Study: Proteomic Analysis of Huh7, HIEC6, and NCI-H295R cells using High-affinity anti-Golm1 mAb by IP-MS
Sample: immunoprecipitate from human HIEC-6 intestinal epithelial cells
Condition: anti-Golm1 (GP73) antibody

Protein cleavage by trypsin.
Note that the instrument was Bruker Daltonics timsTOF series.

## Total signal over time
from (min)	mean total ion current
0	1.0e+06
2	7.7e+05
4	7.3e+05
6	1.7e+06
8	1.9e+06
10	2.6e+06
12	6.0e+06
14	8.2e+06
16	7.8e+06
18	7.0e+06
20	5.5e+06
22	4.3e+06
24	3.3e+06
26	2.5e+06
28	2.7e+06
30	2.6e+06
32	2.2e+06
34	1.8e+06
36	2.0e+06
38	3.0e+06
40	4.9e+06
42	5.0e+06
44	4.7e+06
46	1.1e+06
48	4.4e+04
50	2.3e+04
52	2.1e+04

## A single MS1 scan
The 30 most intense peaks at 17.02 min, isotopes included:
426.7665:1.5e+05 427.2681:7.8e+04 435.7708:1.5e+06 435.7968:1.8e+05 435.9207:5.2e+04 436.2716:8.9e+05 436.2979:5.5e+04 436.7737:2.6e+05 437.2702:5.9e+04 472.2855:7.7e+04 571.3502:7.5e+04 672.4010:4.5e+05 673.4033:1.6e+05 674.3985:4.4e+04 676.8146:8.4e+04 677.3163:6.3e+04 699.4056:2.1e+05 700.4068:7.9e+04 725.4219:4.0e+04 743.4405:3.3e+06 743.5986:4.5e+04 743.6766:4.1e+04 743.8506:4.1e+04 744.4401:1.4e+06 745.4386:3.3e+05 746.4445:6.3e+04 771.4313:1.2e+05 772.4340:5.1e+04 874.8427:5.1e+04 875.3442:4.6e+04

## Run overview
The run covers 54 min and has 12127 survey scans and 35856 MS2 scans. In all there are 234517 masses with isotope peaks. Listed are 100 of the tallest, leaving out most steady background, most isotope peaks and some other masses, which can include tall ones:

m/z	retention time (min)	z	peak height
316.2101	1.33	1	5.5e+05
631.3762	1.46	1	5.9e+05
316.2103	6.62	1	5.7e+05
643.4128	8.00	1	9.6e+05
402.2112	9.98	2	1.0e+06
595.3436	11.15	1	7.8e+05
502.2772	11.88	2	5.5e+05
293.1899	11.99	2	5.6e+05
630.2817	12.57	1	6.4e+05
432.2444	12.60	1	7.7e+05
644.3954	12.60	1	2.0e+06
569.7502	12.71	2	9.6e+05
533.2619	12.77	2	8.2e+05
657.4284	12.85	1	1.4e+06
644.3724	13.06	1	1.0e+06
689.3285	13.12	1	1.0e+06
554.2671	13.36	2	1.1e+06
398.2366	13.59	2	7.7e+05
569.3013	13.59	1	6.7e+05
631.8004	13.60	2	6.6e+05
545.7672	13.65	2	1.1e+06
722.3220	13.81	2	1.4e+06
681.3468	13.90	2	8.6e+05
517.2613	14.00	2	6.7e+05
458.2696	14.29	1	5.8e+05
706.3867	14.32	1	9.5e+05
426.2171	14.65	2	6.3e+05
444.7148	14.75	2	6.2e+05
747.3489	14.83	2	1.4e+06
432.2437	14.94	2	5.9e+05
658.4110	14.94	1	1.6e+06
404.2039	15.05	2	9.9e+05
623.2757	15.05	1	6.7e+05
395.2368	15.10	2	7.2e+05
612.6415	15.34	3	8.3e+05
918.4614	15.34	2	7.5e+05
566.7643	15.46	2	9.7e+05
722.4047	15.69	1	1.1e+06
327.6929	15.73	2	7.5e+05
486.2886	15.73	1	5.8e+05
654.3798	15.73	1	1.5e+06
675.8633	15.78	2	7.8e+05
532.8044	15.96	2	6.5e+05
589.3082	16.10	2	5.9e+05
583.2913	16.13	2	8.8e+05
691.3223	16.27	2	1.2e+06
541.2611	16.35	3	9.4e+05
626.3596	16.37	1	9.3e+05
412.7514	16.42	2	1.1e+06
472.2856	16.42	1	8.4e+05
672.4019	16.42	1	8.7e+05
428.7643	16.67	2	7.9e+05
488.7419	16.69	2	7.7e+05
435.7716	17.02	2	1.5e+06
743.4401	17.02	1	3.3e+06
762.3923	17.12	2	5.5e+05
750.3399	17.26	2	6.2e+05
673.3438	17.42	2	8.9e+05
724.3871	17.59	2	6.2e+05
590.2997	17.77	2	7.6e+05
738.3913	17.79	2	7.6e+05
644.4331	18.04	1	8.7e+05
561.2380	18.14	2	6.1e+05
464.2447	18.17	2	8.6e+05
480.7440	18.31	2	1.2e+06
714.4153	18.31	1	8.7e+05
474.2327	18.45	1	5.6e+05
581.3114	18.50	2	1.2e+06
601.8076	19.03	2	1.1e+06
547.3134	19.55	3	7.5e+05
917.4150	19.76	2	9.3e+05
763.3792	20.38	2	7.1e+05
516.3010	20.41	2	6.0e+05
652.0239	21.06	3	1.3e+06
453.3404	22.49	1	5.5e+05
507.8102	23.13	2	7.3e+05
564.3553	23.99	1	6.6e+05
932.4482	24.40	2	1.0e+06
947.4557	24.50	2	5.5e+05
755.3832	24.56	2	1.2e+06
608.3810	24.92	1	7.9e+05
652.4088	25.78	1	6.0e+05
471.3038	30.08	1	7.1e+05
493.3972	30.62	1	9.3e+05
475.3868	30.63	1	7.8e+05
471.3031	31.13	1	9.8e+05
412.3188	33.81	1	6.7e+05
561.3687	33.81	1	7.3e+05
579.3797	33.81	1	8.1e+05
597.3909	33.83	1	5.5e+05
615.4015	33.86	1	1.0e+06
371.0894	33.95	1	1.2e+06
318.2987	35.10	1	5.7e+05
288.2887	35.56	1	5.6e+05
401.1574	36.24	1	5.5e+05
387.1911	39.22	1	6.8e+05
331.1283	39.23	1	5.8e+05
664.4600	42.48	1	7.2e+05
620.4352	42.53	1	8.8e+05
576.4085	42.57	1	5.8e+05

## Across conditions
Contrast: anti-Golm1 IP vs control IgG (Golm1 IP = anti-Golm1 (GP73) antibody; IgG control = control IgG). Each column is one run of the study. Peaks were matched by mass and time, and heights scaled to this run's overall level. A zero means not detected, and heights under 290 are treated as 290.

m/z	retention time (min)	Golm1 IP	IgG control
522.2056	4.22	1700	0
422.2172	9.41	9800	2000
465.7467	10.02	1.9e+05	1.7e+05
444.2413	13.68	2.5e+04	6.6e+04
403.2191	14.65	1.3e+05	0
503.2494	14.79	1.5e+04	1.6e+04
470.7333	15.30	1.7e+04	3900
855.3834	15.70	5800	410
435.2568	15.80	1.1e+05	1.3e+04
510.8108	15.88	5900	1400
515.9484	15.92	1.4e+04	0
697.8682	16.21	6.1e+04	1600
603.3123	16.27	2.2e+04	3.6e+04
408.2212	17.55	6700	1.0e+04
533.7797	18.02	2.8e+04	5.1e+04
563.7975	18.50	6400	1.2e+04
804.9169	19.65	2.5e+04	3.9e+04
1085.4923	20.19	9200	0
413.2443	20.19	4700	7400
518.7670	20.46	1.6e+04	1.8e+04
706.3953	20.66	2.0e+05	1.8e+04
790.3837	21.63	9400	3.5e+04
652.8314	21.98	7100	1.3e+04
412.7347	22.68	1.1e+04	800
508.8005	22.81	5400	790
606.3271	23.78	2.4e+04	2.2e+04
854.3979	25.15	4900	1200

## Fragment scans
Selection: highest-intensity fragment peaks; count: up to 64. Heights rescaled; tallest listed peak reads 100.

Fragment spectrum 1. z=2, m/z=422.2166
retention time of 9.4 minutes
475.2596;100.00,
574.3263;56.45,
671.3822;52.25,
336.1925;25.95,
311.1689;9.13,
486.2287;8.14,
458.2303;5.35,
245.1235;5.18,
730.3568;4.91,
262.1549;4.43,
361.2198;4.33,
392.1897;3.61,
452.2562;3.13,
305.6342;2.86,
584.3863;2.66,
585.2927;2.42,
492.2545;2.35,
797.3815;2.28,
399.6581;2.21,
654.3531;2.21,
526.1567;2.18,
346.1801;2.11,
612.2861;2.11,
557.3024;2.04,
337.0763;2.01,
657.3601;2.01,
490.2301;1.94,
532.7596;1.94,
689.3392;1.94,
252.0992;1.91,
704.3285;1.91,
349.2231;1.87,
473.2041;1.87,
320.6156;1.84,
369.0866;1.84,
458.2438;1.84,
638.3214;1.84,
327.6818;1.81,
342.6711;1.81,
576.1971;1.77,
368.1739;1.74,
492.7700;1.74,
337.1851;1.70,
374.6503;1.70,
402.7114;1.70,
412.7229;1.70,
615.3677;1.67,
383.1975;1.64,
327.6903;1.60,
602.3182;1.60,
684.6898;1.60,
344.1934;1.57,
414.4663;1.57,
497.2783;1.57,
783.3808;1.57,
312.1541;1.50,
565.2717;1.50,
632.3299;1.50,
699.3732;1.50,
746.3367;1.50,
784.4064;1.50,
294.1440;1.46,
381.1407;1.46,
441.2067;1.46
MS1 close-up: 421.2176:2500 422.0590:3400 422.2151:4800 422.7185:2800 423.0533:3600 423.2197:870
Call: GDPVNVSR
Match confidence: confident
Other candidates: none found
Source protein: Protein-glutamine gamma-glutamyltransferase K (TGM1, P22735)
Assigned peaks:
245.1235: y2-17
252.0992: b3-18
262.1549: y2
311.1689: int. PVN
312.1541: int. DPV
327.6818: y6-17^2
336.1925: y6^2
344.1934: y3-17
361.2198: y3
458.2303: y4-17
475.2596: y4
557.3024: y5-17
565.2717: b6-17
574.3263: y5
654.3531: y6-17
671.3822: y6

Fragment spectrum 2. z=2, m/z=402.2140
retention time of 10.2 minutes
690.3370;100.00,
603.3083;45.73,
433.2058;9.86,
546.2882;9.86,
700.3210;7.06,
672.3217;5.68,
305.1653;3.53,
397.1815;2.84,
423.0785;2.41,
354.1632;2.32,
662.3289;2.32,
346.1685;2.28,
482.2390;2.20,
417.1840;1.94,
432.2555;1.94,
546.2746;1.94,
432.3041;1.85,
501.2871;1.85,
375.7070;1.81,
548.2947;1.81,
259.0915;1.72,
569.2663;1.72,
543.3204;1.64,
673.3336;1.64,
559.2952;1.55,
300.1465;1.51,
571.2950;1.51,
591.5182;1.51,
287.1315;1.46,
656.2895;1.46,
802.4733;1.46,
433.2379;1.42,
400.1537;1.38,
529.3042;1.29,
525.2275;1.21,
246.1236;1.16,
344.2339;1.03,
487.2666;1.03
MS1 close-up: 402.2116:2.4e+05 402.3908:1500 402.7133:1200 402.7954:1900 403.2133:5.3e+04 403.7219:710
Call: LSGIEER
Match confidence: fairly confident
Other candidates: none found
Source protein: Spectrin beta chain, non-erythrocytic 1 (SPTBN1, Q01082)
Assigned peaks:
259.0915: int. EE
287.1315: y2-17
433.2058: y3
546.2882: y4
603.3083: y5
672.3217: y6-18
690.3370: y6

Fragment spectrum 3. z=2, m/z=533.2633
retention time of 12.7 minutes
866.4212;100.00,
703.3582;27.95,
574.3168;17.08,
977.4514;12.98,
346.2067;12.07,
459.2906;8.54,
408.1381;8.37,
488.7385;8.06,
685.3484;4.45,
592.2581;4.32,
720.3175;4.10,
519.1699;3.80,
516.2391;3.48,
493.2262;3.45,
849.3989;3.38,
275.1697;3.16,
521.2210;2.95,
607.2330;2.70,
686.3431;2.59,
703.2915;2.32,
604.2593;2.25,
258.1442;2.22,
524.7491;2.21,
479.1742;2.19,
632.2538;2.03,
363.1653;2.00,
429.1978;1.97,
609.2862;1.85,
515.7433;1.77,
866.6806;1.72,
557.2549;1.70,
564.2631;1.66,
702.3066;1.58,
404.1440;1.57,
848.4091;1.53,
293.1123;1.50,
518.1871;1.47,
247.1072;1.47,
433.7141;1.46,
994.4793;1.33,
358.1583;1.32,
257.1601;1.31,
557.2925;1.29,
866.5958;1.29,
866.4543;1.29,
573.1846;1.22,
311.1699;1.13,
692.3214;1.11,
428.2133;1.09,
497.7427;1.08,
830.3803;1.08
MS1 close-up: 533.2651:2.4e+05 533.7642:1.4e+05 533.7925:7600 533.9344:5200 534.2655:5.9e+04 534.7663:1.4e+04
Call: AQYEDIAQK
Match confidence: confident
Other candidates: none found
Source protein: Keratin, type II cytoskeletal 1 (KRT1, P04264) (or a close relative), a common contaminant
Assigned peaks:
257.1601: y2-18
258.1442: y2-17
275.1697: y2
293.1123: int. YE
346.2067: y3
358.1583: int. EDI
363.1653: b3
408.1381: int. YED
428.2133: int. DIAQ
429.1978: int. EDIA
433.7141: y7^2
459.2906: y4
488.7385: y8-18^2
497.7427: y8^2
521.2210: int. YEDI
524.7491: p-17^2
557.2925: y5-17
574.3168: y5
607.2330: b5
685.3484: y6-18
692.3214: a6
702.3066: b6-18
703.2915: b6-17
703.3582: y6
720.3175: b6
848.4091: y7-18
849.3989: y7-17
866.4212: y7
977.4514: y8-17
994.4793: y8

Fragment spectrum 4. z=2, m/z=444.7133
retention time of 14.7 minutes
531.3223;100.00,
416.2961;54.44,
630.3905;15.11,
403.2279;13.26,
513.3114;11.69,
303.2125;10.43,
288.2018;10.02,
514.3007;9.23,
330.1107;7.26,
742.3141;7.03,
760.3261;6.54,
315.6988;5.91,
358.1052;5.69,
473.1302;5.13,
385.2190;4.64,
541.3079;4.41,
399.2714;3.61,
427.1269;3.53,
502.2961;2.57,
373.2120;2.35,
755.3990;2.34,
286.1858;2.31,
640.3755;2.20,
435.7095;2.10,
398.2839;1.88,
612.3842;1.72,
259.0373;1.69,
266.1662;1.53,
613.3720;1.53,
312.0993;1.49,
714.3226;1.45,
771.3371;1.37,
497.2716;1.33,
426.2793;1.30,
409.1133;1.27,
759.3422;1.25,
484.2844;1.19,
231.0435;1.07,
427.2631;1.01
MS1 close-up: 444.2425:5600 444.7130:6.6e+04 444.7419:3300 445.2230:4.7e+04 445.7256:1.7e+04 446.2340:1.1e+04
Call: C[+39.9949]DVDIRK
Match confidence: fairly confident
Other candidates: none found
Source protein: Actin, cytoplasmic 1 (ACTB, P60709) (or a close relative)
Assigned peaks:
231.0435: a2
259.0373: b2
266.1662: y4^2
286.1858: y2-17
303.2125: y2
315.6988: y5^2
330.1107: a3
358.1052: b3
373.2120: y6^2
385.2190: int. DIR
398.2839: y3-18
399.2714: y3-17
416.2961: y3
435.7095: p-18^2
473.1302: b4
484.2844: int. VDIR
513.3114: y4-18
514.3007: y4-17
531.3223: y4
612.3842: y5-18
630.3905: y5
714.3226: a6
742.3141: b6

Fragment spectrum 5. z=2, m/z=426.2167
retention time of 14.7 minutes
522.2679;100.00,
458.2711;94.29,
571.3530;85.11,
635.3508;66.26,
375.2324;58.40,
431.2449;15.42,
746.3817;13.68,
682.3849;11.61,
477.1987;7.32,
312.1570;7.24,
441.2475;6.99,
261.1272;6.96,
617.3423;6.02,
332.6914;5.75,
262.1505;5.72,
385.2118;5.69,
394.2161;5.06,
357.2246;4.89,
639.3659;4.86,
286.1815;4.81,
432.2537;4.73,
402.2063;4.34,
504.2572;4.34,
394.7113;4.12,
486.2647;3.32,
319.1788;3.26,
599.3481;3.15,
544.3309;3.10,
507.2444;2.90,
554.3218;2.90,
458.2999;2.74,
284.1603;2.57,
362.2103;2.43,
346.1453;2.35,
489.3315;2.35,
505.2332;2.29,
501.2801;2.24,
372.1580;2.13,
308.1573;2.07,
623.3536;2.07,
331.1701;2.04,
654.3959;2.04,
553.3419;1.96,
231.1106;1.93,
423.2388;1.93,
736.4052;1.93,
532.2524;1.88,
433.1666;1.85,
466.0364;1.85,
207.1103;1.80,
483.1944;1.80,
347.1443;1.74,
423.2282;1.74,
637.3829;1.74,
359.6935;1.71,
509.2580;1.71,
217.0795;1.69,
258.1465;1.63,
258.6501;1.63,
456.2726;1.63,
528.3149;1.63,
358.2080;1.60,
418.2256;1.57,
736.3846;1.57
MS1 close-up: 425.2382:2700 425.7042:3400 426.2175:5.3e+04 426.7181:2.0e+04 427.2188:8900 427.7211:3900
Call: DTLM[+15.9949]ISR
Match confidence: confident
Other candidates: none found
Assigned peaks:
217.0795: b2
261.1272: int. LM[+15.9949]
262.1505: y2
312.1570: b3-18
357.2246: y3-18
358.2080: y3-17
359.6935: y6-18^2
375.2324: y3
394.2161: p-64^2
458.2711: y4-64
477.1987: b4
504.2572: y4-18
522.2679: y4
571.3530: y5-64
617.3423: y5-18
635.3508: y5
736.4052: y6

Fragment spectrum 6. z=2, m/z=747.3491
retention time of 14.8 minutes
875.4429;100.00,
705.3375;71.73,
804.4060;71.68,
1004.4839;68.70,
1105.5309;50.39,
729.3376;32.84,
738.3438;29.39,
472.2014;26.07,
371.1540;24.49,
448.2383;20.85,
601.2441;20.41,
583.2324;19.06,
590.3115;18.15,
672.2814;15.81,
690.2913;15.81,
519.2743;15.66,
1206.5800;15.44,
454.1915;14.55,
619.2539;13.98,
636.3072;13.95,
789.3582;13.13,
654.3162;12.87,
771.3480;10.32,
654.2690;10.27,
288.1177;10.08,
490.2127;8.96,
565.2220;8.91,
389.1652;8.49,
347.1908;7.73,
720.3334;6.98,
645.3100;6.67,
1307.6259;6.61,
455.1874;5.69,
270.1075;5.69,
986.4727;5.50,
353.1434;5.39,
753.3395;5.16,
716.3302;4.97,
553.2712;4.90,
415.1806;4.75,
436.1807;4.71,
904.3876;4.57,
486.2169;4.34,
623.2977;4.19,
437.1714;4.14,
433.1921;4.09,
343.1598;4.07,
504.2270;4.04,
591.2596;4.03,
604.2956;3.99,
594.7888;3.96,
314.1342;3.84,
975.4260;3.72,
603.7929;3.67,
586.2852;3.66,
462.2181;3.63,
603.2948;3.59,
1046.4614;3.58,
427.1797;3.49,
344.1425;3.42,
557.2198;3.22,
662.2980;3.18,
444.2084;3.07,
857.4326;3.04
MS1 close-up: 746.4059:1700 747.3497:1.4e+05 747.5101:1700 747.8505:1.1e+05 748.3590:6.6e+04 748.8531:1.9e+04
Call: GETTTEAVDAATAEK
Match confidence: confident
Other candidates: none found
Source protein: Immunoglobulin G-binding protein G (spg, P06654, Streptococcus sp.), a common contaminant
Assigned peaks:
270.1075: b3-18
288.1177: b3
347.1908: y3
371.1540: b4-18
389.1652: b4
415.1806: int. EAVD
433.1921: int. ETTT
448.2383: y4
462.2181: a5
472.2014: b5-18
490.2127: b5
519.2743: y5
553.2712: y11^2
590.3115: y6
591.2596: a6
594.7888: y12-18^2
601.2441: b6-18
603.7929: y12^2
604.2956: y12^2 M+1
619.2539: b6
645.3100: y13-18^2
654.3162: y13^2
662.2980: a7
672.2814: b7-18
690.2913: b7
705.3375: y7
738.3438: p-18^2
771.3480: b8-18
789.3582: b8
804.4060: y8
857.4326: y9-18
875.4429: y9
904.3876: b9
975.4260: b10
986.4727: y10-18
1004.4839: y10
1046.4614: b11
1105.5309: y11
1206.5800: y12
1307.6259: y13

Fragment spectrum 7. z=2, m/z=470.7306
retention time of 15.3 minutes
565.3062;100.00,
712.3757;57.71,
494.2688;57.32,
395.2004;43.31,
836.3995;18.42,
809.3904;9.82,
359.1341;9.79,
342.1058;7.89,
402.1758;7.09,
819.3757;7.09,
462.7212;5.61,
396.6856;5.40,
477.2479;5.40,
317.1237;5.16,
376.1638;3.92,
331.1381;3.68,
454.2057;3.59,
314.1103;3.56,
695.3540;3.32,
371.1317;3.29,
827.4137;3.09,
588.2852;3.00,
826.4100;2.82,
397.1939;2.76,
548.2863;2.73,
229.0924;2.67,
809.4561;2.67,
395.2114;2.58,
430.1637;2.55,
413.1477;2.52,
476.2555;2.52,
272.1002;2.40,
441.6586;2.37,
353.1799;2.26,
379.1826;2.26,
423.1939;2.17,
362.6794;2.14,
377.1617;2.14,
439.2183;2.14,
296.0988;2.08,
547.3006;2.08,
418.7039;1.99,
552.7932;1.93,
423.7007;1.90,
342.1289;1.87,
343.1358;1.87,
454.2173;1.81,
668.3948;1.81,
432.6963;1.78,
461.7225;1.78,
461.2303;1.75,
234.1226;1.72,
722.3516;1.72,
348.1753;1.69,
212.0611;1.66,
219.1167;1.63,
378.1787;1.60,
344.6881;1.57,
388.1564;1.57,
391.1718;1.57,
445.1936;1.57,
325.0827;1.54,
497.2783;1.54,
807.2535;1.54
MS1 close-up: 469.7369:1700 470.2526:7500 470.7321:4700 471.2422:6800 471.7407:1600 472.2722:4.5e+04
Call: NNFAVGYR
Match confidence: confident
Other candidates: none found
Source protein: Non-selective voltage-gated ion channel VDAC2 (VDAC2, P45880)
Assigned peaks:
229.0924: b2
348.1753: y6-17^2
359.1341: b3-17
376.1638: b3
378.1787: y3-17
395.2004: y3
430.1637: b4-17
461.7225: p-18^2
476.2555: y4-18
477.2479: y4-17
494.2688: y4
548.2863: y5-17
565.3062: y5
695.3540: y6-17
712.3757: y6
809.3904: y7-17
826.4100: y7

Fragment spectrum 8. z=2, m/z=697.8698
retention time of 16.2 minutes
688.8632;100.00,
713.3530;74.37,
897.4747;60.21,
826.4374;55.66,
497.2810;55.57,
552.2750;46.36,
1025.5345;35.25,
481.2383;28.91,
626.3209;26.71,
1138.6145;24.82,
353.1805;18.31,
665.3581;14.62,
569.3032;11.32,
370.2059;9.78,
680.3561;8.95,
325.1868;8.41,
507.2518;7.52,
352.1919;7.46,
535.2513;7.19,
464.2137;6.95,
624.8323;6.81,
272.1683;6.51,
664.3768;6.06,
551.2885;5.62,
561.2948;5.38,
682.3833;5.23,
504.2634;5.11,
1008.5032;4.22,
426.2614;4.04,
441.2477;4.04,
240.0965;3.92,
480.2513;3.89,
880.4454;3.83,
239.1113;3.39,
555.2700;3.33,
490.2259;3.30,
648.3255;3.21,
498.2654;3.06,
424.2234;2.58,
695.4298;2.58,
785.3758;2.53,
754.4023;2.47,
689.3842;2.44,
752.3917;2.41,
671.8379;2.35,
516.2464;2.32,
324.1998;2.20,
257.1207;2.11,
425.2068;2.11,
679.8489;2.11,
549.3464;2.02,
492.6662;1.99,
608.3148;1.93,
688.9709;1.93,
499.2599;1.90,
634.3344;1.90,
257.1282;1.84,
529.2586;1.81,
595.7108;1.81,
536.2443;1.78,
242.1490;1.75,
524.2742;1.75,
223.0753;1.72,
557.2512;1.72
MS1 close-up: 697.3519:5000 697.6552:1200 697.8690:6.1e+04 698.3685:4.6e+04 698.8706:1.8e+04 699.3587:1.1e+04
Call: QQLQALSEPQPR
Match confidence: confident
Other candidates: none found
Source protein: Golgi membrane protein 1 (GOLM1, Q8NBJ4)
Assigned peaks:
239.1113: b2-18
240.0965: b2-17
242.1490: int. QL
257.1207: b2
272.1683: y2
352.1919: b3-18
353.1805: b3-17
370.2059: b3
480.2513: b4-18
481.2383: b4-17
497.2810: y4
498.2654: b4
504.2634: y9-18^2
551.2885: b5-18
552.2750: b5-17
561.2948: y10-17^2
569.3032: b5
608.3148: y5-18
624.8323: y11-18^2
626.3209: y5
664.3768: b6-18
665.3581: b6-17
682.3833: b6
688.8632: p-18^2
713.3530: y6
752.3917: b7-17
826.4374: y7
880.4454: b8-18
897.4747: y8
1008.5032: y9-17
1025.5345: y9
1138.6145: y10

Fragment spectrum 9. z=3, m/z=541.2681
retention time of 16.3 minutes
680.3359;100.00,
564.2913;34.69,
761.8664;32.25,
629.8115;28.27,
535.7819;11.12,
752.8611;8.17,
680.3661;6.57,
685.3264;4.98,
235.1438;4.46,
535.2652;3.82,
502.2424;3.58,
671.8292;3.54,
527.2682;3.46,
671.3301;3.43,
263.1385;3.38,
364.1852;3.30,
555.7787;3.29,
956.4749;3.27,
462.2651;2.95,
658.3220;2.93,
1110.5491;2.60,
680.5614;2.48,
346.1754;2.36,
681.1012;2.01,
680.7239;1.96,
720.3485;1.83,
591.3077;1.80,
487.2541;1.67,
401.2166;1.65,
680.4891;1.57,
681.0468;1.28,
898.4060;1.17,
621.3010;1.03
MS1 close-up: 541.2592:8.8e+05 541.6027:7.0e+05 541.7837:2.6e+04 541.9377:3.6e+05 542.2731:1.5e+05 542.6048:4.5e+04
Call: VYTMGPPREELSSR
Match confidence: confident
Other candidates: none found
Assigned peaks:
235.1438: a2
263.1385: b2
346.1754: b3-18
364.1852: b3
462.2651: y4
487.2541: y8^2
527.2682: y9-17^2
535.2652: p-18^3
535.7819: y9^2
555.7787: y10-17^2
564.2913: y10^2
591.3077: y5
621.3010: y11-17^2
629.8115: y11^2
671.3301: y12-18^2
671.8292: b12-18^2
680.3359: y12^2
720.3485: y6
752.8611: y13-18^2
761.8664: y13^2
956.4749: y8-17
1110.5491: y10-17

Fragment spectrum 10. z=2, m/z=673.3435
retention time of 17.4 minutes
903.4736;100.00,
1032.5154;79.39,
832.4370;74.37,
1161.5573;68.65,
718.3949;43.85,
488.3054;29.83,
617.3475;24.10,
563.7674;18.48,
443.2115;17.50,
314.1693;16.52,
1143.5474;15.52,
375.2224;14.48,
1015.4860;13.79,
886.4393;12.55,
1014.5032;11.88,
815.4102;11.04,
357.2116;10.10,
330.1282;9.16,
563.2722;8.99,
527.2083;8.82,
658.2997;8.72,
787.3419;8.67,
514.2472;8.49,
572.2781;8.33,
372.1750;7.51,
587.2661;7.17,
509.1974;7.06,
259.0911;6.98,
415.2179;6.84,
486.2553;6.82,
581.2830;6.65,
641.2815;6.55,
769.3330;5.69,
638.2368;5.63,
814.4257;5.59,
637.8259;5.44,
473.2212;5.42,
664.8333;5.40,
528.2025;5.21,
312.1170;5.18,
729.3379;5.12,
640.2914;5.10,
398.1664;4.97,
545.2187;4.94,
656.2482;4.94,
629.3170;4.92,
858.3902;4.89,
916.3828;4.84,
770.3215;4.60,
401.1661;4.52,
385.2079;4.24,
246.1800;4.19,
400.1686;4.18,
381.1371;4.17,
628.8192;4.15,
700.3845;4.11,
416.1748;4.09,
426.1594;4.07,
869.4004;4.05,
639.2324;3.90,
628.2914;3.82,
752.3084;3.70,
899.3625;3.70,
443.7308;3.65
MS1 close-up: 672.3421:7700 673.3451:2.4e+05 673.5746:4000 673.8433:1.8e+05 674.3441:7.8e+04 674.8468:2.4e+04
Call: ALEEANTELEVK
Match confidence: confident
Other candidates: none found
Source protein: Keratin, type I cytoskeletal 17 (KRT17, Q04695) (or a close relative), a common contaminant
Assigned peaks:
246.1800: y2
259.0911: int. EE
312.1170: int. EEA-18
314.1693: b3
330.1282: int. EEA
357.2116: y3-18
372.1750: int. LEE
375.2224: y3
415.2179: a4
416.1748: int. EANT
443.2115: b4
443.7308: y8-17^2
473.2212: int. TELE
486.2553: a5
488.3054: y4
514.2472: b5
572.2781: y10-18^2
581.2830: y10^2
617.3475: y5
628.2914: b6
628.8192: y11-18^2
629.3170: y11-17^2
637.8259: y11^2
664.8333: p-17^2
700.3845: y6-18
718.3949: y6
729.3379: b7
814.4257: y7-18
815.4102: y7-17
832.4370: y7
886.4393: y8-17
903.4736: y8
1014.5032: y9-18
1015.4860: y9-17
1032.5154: y9
1143.5474: y10-18
1161.5573: y10

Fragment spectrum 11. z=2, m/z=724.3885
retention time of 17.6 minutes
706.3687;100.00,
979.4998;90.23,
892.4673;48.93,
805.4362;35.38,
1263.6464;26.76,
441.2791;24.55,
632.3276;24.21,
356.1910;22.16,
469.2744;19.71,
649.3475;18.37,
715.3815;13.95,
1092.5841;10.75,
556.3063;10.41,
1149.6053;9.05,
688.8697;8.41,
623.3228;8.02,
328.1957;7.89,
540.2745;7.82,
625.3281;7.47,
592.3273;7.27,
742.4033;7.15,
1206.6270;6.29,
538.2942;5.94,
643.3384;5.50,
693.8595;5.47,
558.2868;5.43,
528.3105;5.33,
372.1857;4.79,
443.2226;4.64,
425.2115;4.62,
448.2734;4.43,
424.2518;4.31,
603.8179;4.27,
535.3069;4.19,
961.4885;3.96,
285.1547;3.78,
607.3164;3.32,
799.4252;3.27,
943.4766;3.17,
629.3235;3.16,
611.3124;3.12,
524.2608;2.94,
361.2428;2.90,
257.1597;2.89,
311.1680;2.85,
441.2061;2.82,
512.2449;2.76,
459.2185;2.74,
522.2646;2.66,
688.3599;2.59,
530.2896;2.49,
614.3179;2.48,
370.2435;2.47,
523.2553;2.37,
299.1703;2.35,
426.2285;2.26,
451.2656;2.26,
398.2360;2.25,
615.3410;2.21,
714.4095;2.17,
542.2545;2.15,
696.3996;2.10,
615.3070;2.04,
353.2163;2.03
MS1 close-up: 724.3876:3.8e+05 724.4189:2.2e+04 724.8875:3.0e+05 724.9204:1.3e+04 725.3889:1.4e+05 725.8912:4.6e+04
Call: AIGGGLSSVGGGSSTIK
Match confidence: confident
Other candidates: none found
Source protein: Keratin, type II cytoskeletal 6C (KRT6C, P48668) (or a close relative), a common contaminant
Assigned peaks:
285.1547: int. IGGG
299.1703: b4
328.1957: a5
356.1910: b5
361.2428: y3
441.2791: a6
448.2734: y4
451.2656: b6-18
469.2744: b6
528.3105: a7
535.3069: y5
538.2942: b7-18
556.3063: b7
592.3273: y6
603.8179: y14^2
615.3410: a8
623.3228: y15-18^2
625.3281: b8-18
632.3276: y15^2
643.3384: b8
649.3475: y7
688.3599: y8-18
688.8697: y16^2
706.3687: y8
714.4095: a9
715.3815: p-18^2
742.4033: b9
799.4252: b10
805.4362: y9
892.4673: y10
961.4885: y11-18
979.4998: y11
1092.5841: y12
1149.6053: y13
1206.6270: y14
1263.6464: y15

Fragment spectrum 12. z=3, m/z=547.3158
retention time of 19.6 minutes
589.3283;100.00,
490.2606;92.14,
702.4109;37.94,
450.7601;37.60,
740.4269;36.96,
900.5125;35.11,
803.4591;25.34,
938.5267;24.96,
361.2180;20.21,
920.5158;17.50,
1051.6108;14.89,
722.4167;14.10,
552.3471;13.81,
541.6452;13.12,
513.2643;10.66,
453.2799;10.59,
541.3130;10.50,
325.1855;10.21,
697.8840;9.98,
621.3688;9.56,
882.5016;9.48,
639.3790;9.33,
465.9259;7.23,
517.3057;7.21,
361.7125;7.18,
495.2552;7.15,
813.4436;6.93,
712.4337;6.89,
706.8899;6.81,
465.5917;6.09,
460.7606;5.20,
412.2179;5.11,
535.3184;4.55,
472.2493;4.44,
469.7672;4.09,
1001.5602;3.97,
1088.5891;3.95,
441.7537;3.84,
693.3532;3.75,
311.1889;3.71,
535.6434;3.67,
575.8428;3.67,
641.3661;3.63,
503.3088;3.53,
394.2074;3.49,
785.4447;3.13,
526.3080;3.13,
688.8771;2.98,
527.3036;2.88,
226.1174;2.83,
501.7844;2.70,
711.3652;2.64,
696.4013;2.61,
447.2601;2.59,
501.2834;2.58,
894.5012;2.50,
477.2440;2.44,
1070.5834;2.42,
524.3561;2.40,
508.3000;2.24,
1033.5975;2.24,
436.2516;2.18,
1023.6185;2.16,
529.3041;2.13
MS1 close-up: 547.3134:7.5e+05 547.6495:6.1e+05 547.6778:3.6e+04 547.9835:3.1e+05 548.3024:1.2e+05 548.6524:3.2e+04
Call: KVPQVSTPTLVEVSR
Match confidence: confident
Other candidates: none found
Source protein: Albumin (ALB, P02769, Bos taurus), a common contaminant
Assigned peaks:
226.1174: int. PQ
311.1889: b6-18^2
325.1855: int. VPQ
361.2180: y3
361.7125: b7-18^2
412.2179: int. PQVS
436.2516: b4-17
441.7537: y8-18^2
450.7601: y8^2
453.2799: b4
460.7606: b9-18^2
469.7672: b9^2
472.2493: y4-18
490.2606: y4
501.2834: y9^2
501.7844: y9^2 M+1
513.2643: int. PQVST
517.3057: b10-18^2
524.3561: a5
526.3080: b10^2
535.3184: b5-17
541.3130: p-18^3
541.6452: p-17^3
552.3471: b5
575.8428: b11^2
589.3283: y5
621.3688: b6-18
639.3790: b6
697.8840: y13-18^2
702.4109: y6
706.8899: y13^2
712.4337: a7
722.4167: b7-18
740.4269: b7
785.4447: y7-18
803.4591: y7
882.5016: y8-18
900.5125: y8
920.5158: b9-18
938.5267: b9
1001.5602: y9
1023.6185: a10
1033.5975: b10-18
1051.6108: b10
1070.5834: y10-18
1088.5891: y10

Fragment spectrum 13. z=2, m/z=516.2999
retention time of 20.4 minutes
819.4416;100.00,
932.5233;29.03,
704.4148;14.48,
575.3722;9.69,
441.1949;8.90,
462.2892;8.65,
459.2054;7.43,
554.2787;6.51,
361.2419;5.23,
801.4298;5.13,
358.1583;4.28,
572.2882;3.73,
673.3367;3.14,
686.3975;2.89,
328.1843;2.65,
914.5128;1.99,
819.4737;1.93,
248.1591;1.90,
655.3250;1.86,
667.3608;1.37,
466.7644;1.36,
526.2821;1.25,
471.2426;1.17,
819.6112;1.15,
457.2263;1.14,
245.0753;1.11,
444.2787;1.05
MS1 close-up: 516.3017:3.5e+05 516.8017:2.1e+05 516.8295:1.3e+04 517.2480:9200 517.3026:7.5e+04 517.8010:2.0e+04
Call: VLDELTLTK
Match confidence: confident
Other candidates: none found
Source protein: Keratin, type I cytoskeletal 10 (KRT10, P13645) (or a close relative), a common contaminant
Assigned peaks:
245.0753: int. DE
248.1591: y2
328.1843: b3
358.1583: int. LDE
361.2419: y3
444.2787: y4-18
457.2263: b4
459.2054: int. DELT
462.2892: y4
466.7644: y8^2
471.2426: int. LDEL
575.3722: y5
686.3975: y6-18
704.4148: y6
801.4298: y7-18
819.4416: y7
914.5128: y8-18
932.5233: y8

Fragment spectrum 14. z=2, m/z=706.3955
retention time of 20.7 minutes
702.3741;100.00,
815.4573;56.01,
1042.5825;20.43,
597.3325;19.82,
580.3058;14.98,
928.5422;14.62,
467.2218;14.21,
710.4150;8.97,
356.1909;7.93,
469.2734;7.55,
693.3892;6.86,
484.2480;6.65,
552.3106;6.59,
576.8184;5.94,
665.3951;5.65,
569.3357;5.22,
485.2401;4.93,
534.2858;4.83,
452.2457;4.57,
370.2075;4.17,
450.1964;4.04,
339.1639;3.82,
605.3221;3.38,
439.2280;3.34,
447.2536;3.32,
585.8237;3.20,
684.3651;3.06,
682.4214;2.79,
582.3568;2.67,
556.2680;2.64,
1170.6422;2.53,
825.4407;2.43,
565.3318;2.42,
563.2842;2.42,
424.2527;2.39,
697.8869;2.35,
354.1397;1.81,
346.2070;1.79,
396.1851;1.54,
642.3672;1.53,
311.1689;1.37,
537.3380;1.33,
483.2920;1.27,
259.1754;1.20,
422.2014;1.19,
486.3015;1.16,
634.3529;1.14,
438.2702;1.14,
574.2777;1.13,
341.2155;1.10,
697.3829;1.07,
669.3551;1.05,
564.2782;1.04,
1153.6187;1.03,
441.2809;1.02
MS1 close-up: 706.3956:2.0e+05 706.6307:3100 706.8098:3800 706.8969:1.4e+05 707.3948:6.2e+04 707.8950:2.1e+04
Call: GALQNIIPASTGAAK
Match confidence: confident
Other candidates: none found
Source protein: Glyceraldehyde-3-phosphate dehydrogenase (GAPDH, P04406)
Assigned peaks:
341.2155: int. NII
346.2070: y4
356.1909: int. LQN
370.2075: b4
438.2702: int. NIIP
447.2536: y5
467.2218: b5-17
469.2734: int. LQNI
484.2480: b5
534.2858: y6
569.3357: a6
576.8184: y12-18^2
580.3058: b6-17
585.8237: y12^2
597.3325: b6
605.3221: y7
642.3672: y13^2
682.4214: a7
684.3651: y8-18
693.3892: b7-17
697.3829: p-18^2
697.8869: p-17^2
702.3741: y8
710.4150: b7
815.4573: y9
928.5422: y10
1042.5825: y11
1153.6187: y12-17
1170.6422: y12

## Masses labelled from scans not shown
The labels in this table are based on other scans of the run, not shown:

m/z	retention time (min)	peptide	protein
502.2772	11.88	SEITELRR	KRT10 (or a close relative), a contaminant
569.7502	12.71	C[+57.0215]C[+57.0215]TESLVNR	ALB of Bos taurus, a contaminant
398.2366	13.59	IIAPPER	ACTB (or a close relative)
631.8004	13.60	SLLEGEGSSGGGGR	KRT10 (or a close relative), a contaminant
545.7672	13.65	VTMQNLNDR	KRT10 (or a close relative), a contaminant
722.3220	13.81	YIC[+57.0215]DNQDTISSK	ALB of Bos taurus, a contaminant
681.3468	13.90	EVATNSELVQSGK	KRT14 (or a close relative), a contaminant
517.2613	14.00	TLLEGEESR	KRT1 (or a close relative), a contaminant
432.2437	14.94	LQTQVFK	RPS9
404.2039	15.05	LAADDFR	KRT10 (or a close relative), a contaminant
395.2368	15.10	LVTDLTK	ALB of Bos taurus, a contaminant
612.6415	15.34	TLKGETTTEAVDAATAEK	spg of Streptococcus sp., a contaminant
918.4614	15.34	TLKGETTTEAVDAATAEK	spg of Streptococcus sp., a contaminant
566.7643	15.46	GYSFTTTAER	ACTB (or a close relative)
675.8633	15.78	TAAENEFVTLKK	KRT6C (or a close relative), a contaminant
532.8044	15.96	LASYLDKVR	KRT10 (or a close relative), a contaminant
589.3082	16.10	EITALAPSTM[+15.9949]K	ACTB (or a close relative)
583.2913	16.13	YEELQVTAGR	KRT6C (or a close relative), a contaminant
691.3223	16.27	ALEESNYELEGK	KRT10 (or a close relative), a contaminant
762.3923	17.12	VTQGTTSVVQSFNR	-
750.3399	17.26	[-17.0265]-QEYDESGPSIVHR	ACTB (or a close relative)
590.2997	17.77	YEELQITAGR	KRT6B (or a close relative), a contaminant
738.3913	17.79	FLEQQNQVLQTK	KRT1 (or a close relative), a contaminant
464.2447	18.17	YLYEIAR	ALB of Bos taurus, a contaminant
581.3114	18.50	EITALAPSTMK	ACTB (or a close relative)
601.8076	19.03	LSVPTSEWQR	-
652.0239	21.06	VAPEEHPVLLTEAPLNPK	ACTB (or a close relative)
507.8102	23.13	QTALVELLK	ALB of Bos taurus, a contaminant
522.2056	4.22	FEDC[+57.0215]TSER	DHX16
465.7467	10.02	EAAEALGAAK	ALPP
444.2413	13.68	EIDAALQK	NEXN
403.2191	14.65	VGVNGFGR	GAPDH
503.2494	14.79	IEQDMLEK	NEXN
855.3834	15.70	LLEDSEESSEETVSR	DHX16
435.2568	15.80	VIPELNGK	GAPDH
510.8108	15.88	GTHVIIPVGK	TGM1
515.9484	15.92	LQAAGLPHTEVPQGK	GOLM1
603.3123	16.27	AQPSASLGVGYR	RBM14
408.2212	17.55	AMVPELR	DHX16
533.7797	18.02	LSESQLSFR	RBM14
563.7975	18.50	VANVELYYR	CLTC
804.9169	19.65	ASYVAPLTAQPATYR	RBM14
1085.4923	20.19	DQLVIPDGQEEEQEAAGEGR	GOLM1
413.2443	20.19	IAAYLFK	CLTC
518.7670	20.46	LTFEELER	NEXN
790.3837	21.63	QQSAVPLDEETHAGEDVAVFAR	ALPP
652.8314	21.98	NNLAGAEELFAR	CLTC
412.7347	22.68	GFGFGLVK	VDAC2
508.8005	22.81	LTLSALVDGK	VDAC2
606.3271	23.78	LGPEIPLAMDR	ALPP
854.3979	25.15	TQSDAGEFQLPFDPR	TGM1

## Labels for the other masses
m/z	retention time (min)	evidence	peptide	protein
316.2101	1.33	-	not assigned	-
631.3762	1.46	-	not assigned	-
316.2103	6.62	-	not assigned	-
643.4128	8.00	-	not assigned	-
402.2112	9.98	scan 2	LSGIEER	SPTBN1
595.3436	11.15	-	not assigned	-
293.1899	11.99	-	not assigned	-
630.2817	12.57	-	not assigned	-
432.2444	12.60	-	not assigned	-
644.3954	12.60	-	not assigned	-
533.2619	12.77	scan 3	AQYEDIAQK	KRT1 (or a close relative), a contaminant
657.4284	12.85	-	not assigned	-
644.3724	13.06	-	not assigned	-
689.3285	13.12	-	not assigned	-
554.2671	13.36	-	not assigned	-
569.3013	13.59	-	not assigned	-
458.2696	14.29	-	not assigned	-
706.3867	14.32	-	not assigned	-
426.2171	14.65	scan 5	DTLM[+15.9949]ISR	-
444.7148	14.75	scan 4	C[+39.9949]DVDIRK	ACTB (or a close relative)
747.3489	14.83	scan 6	GETTTEAVDAATAEK	spg of Streptococcus sp., a contaminant
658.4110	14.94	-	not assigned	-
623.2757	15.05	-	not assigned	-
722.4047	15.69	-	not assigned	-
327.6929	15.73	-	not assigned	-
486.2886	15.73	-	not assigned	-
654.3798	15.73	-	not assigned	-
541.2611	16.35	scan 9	VYTMGPPREELSSR	-
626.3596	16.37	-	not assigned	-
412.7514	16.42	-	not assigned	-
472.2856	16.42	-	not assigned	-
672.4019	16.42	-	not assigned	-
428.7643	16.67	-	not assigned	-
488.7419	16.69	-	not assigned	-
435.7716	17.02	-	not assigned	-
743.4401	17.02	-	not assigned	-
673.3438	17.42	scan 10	ALEEANTELEVK	KRT17 (or a close relative), a contaminant
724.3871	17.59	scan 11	AIGGGLSSVGGGSSTIK	KRT6C (or a close relative), a contaminant
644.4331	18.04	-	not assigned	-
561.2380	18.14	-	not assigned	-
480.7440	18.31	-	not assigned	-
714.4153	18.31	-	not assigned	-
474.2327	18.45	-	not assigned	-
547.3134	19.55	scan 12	KVPQVSTPTLVEVSR	ALB of Bos taurus, a contaminant
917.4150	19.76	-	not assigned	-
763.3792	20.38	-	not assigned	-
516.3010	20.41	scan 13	VLDELTLTK	KRT10 (or a close relative), a contaminant
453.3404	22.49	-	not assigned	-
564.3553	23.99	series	probably a PEG-type polymer or detergent, in a series 44.026 Da apart in neutral mass	-
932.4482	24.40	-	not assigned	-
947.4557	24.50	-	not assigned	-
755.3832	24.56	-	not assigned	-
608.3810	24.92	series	probably a PEG-type polymer or detergent, in a series 44.026 Da apart in neutral mass	-
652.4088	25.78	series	probably a PEG-type polymer or detergent, in a series 44.026 Da apart in neutral mass	-
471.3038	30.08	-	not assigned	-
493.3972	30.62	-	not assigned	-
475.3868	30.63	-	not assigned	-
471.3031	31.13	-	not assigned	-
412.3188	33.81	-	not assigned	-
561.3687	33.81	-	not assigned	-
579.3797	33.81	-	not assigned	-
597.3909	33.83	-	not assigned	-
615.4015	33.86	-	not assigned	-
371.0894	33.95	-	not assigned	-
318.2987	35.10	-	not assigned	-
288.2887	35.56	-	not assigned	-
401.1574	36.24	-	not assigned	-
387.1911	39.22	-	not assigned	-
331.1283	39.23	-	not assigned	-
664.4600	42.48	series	probably a PEG-type polymer or detergent, in a series 44.026 Da apart in neutral mass	-
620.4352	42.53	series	probably a PEG-type polymer or detergent, in a series 44.026 Da apart in neutral mass	-
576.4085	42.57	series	probably a PEG-type polymer or detergent, in a series 44.026 Da apart in neutral mass	-
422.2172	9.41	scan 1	GDPVNVSR	TGM1
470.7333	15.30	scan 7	NNFAVGYR	VDAC2
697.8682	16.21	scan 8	QQLQALSEPQPR	GOLM1
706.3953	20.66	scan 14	GALQNIIPASTGAAK	GAPDH

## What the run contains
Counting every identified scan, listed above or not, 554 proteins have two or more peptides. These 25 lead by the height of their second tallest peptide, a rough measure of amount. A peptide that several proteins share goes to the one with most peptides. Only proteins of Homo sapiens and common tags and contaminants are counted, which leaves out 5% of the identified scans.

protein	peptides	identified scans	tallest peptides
Actin, cytoplasmic 1 (ACTB, P60709)	50	464	1.3e+06 1.2e+06 1.1e+06
Albumin (ALB, P02769, Bos taurus), a common contaminant	101	880	1.4e+06 1.1e+06 9.6e+05
Keratin, type I cytoskeletal 10 (KRT10, P13645), a common contaminant	52	243	1.2e+06 1.1e+06 9.9e+05
Keratin, type II cytoskeletal 6C (KRT6C, P48668) (or a close relative), a common contaminant	69	346	1.0e+06 8.8e+05 7.8e+05
Immunoglobulin G-binding protein G (spg, P06654, Streptococcus sp.), a common contaminant	45	351	1.4e+06 8.3e+05 4.2e+05
Keratin, type II cytoskeletal 1 (KRT1, P04264), a common contaminant	41	220	8.2e+05 7.6e+05 6.7e+05
Trypsin (P00761, Sus scrofa), a common contaminant	11	56	9.4e+05 6.1e+05 2.7e+04
Keratin, type I cytoskeletal 17 (KRT17, Q04695), a common contaminant	19	96	8.9e+05 4.9e+05 4.3e+05
Keratin, type I cytoskeletal 14 (KRT14, P02533), a common contaminant	44	133	8.6e+05 4.3e+05 3.6e+05
Keratin, type II cytoskeletal 2 epidermal (KRT2, P35908), a common contaminant	34	104	4.6e+05 4.3e+05 3.6e+05
Keratin, type II cytoskeletal 5 (KRT5, P13647), a common contaminant	31	94	4.1e+05 3.9e+05 3.2e+05
Keratin, type II cytoskeletal 6B (KRT6B, P04259), a common contaminant	5	29	7.6e+05 3.8e+05 1.2e+05
LIM domain and actin-binding protein 1 (LIMA1, Q9UHB6)	54	214	3.8e+05 3.6e+05 3.3e+05
Alkaline phosphatase, placental type (ALPP, P05187)	27	119	3.4e+05 3.3e+05 3.0e+05
Keratin, type I cytoskeletal 9 (KRT9, P35527), a common contaminant	22	105	3.7e+05 3.3e+05 2.8e+05
Desmoplakin (DSP, P15924)	113	196	4.5e+05 2.6e+05 1.3e+05
Myosin-9 (MYH9, P35579)	130	380	2.9e+05 2.2e+05 1.7e+05
Immunoglobulin G-binding protein A (spa, P38507, Staphylococcus aureus), a common contaminant	41	153	2.2e+05 2.2e+05 2.1e+05
Calmodulin-like protein 5 (CALML5, Q9NZT1), a common contaminant	5	13	3.1e+05 2.0e+05 4.9e+04
Vimentin (VIM, P08670)	40	115	2.1e+05 1.8e+05 1.2e+05
Plectin (PLEC, Q15149)	286	693	1.7e+05 1.6e+05 1.6e+05
Coronin-1C (CORO1C, Q9ULV4)	29	88	1.7e+05 1.6e+05 9.2e+04
Unconventional myosin-Ib (MYO1B, O43795)	45	121	1.6e+05 1.5e+05 1.3e+05
Unconventional myosin-Ic (MYO1C, O00159)	47	111	1.5e+05 1.4e+05 8.0e+04
Golgi membrane protein 1 (GOLM1, Q8NBJ4)	28	60	1.5e+05 1.4e+05 1.0e+05

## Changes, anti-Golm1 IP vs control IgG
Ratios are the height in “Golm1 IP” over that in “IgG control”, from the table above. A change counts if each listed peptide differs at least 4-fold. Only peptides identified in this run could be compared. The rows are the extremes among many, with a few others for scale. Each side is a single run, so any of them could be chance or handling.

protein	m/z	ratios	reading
Golgi membrane protein 1 (GOLM1, Q8NBJ4)	697.8682, 515.9484, 1085.4923	38, over 48, over 32	up in Golm1 IP
Glyceraldehyde-3-phosphate dehydrogenase (GAPDH, P04406)	706.3953, 403.2191, 435.2568	11, over 450, 8.5	up in Golm1 IP
Non-selective voltage-gated ion channel VDAC2 (VDAC2, P45880)	470.7333, 412.7347, 508.8005	4.4, 14, 6.8	up in Golm1 IP
Pre-mRNA-splicing factor ATP-dependent RNA helicase DHX16 (DHX16, O60231)	408.2212, 855.3834, 522.2056	0.67, 14, over 5.9	no clear difference
Protein-glutamine gamma-glutamyltransferase K (TGM1, P22735)	422.2172, 510.8108, 854.3979	4.9, 4.2, 4.1	up in Golm1 IP
Alkaline phosphatase, placental type (ALPP, P05187)	465.7467, 606.3271, 790.3837	1.1, 1.1, 0.27	no clear difference
Nexilin (NEXN, Q0ZGT2)	444.2413, 518.7670, 503.2494	0.38, 0.89, 0.94	no clear difference
RNA-binding protein 14 (RBM14, Q96PK6)	533.7797, 804.9169, 603.3123	0.55, 0.64, 0.61	no clear difference
Clathrin heavy chain 1 (CLTC, Q00610)	652.8314, 563.7975, 413.2443	0.55, 0.53, 0.64	no clear difference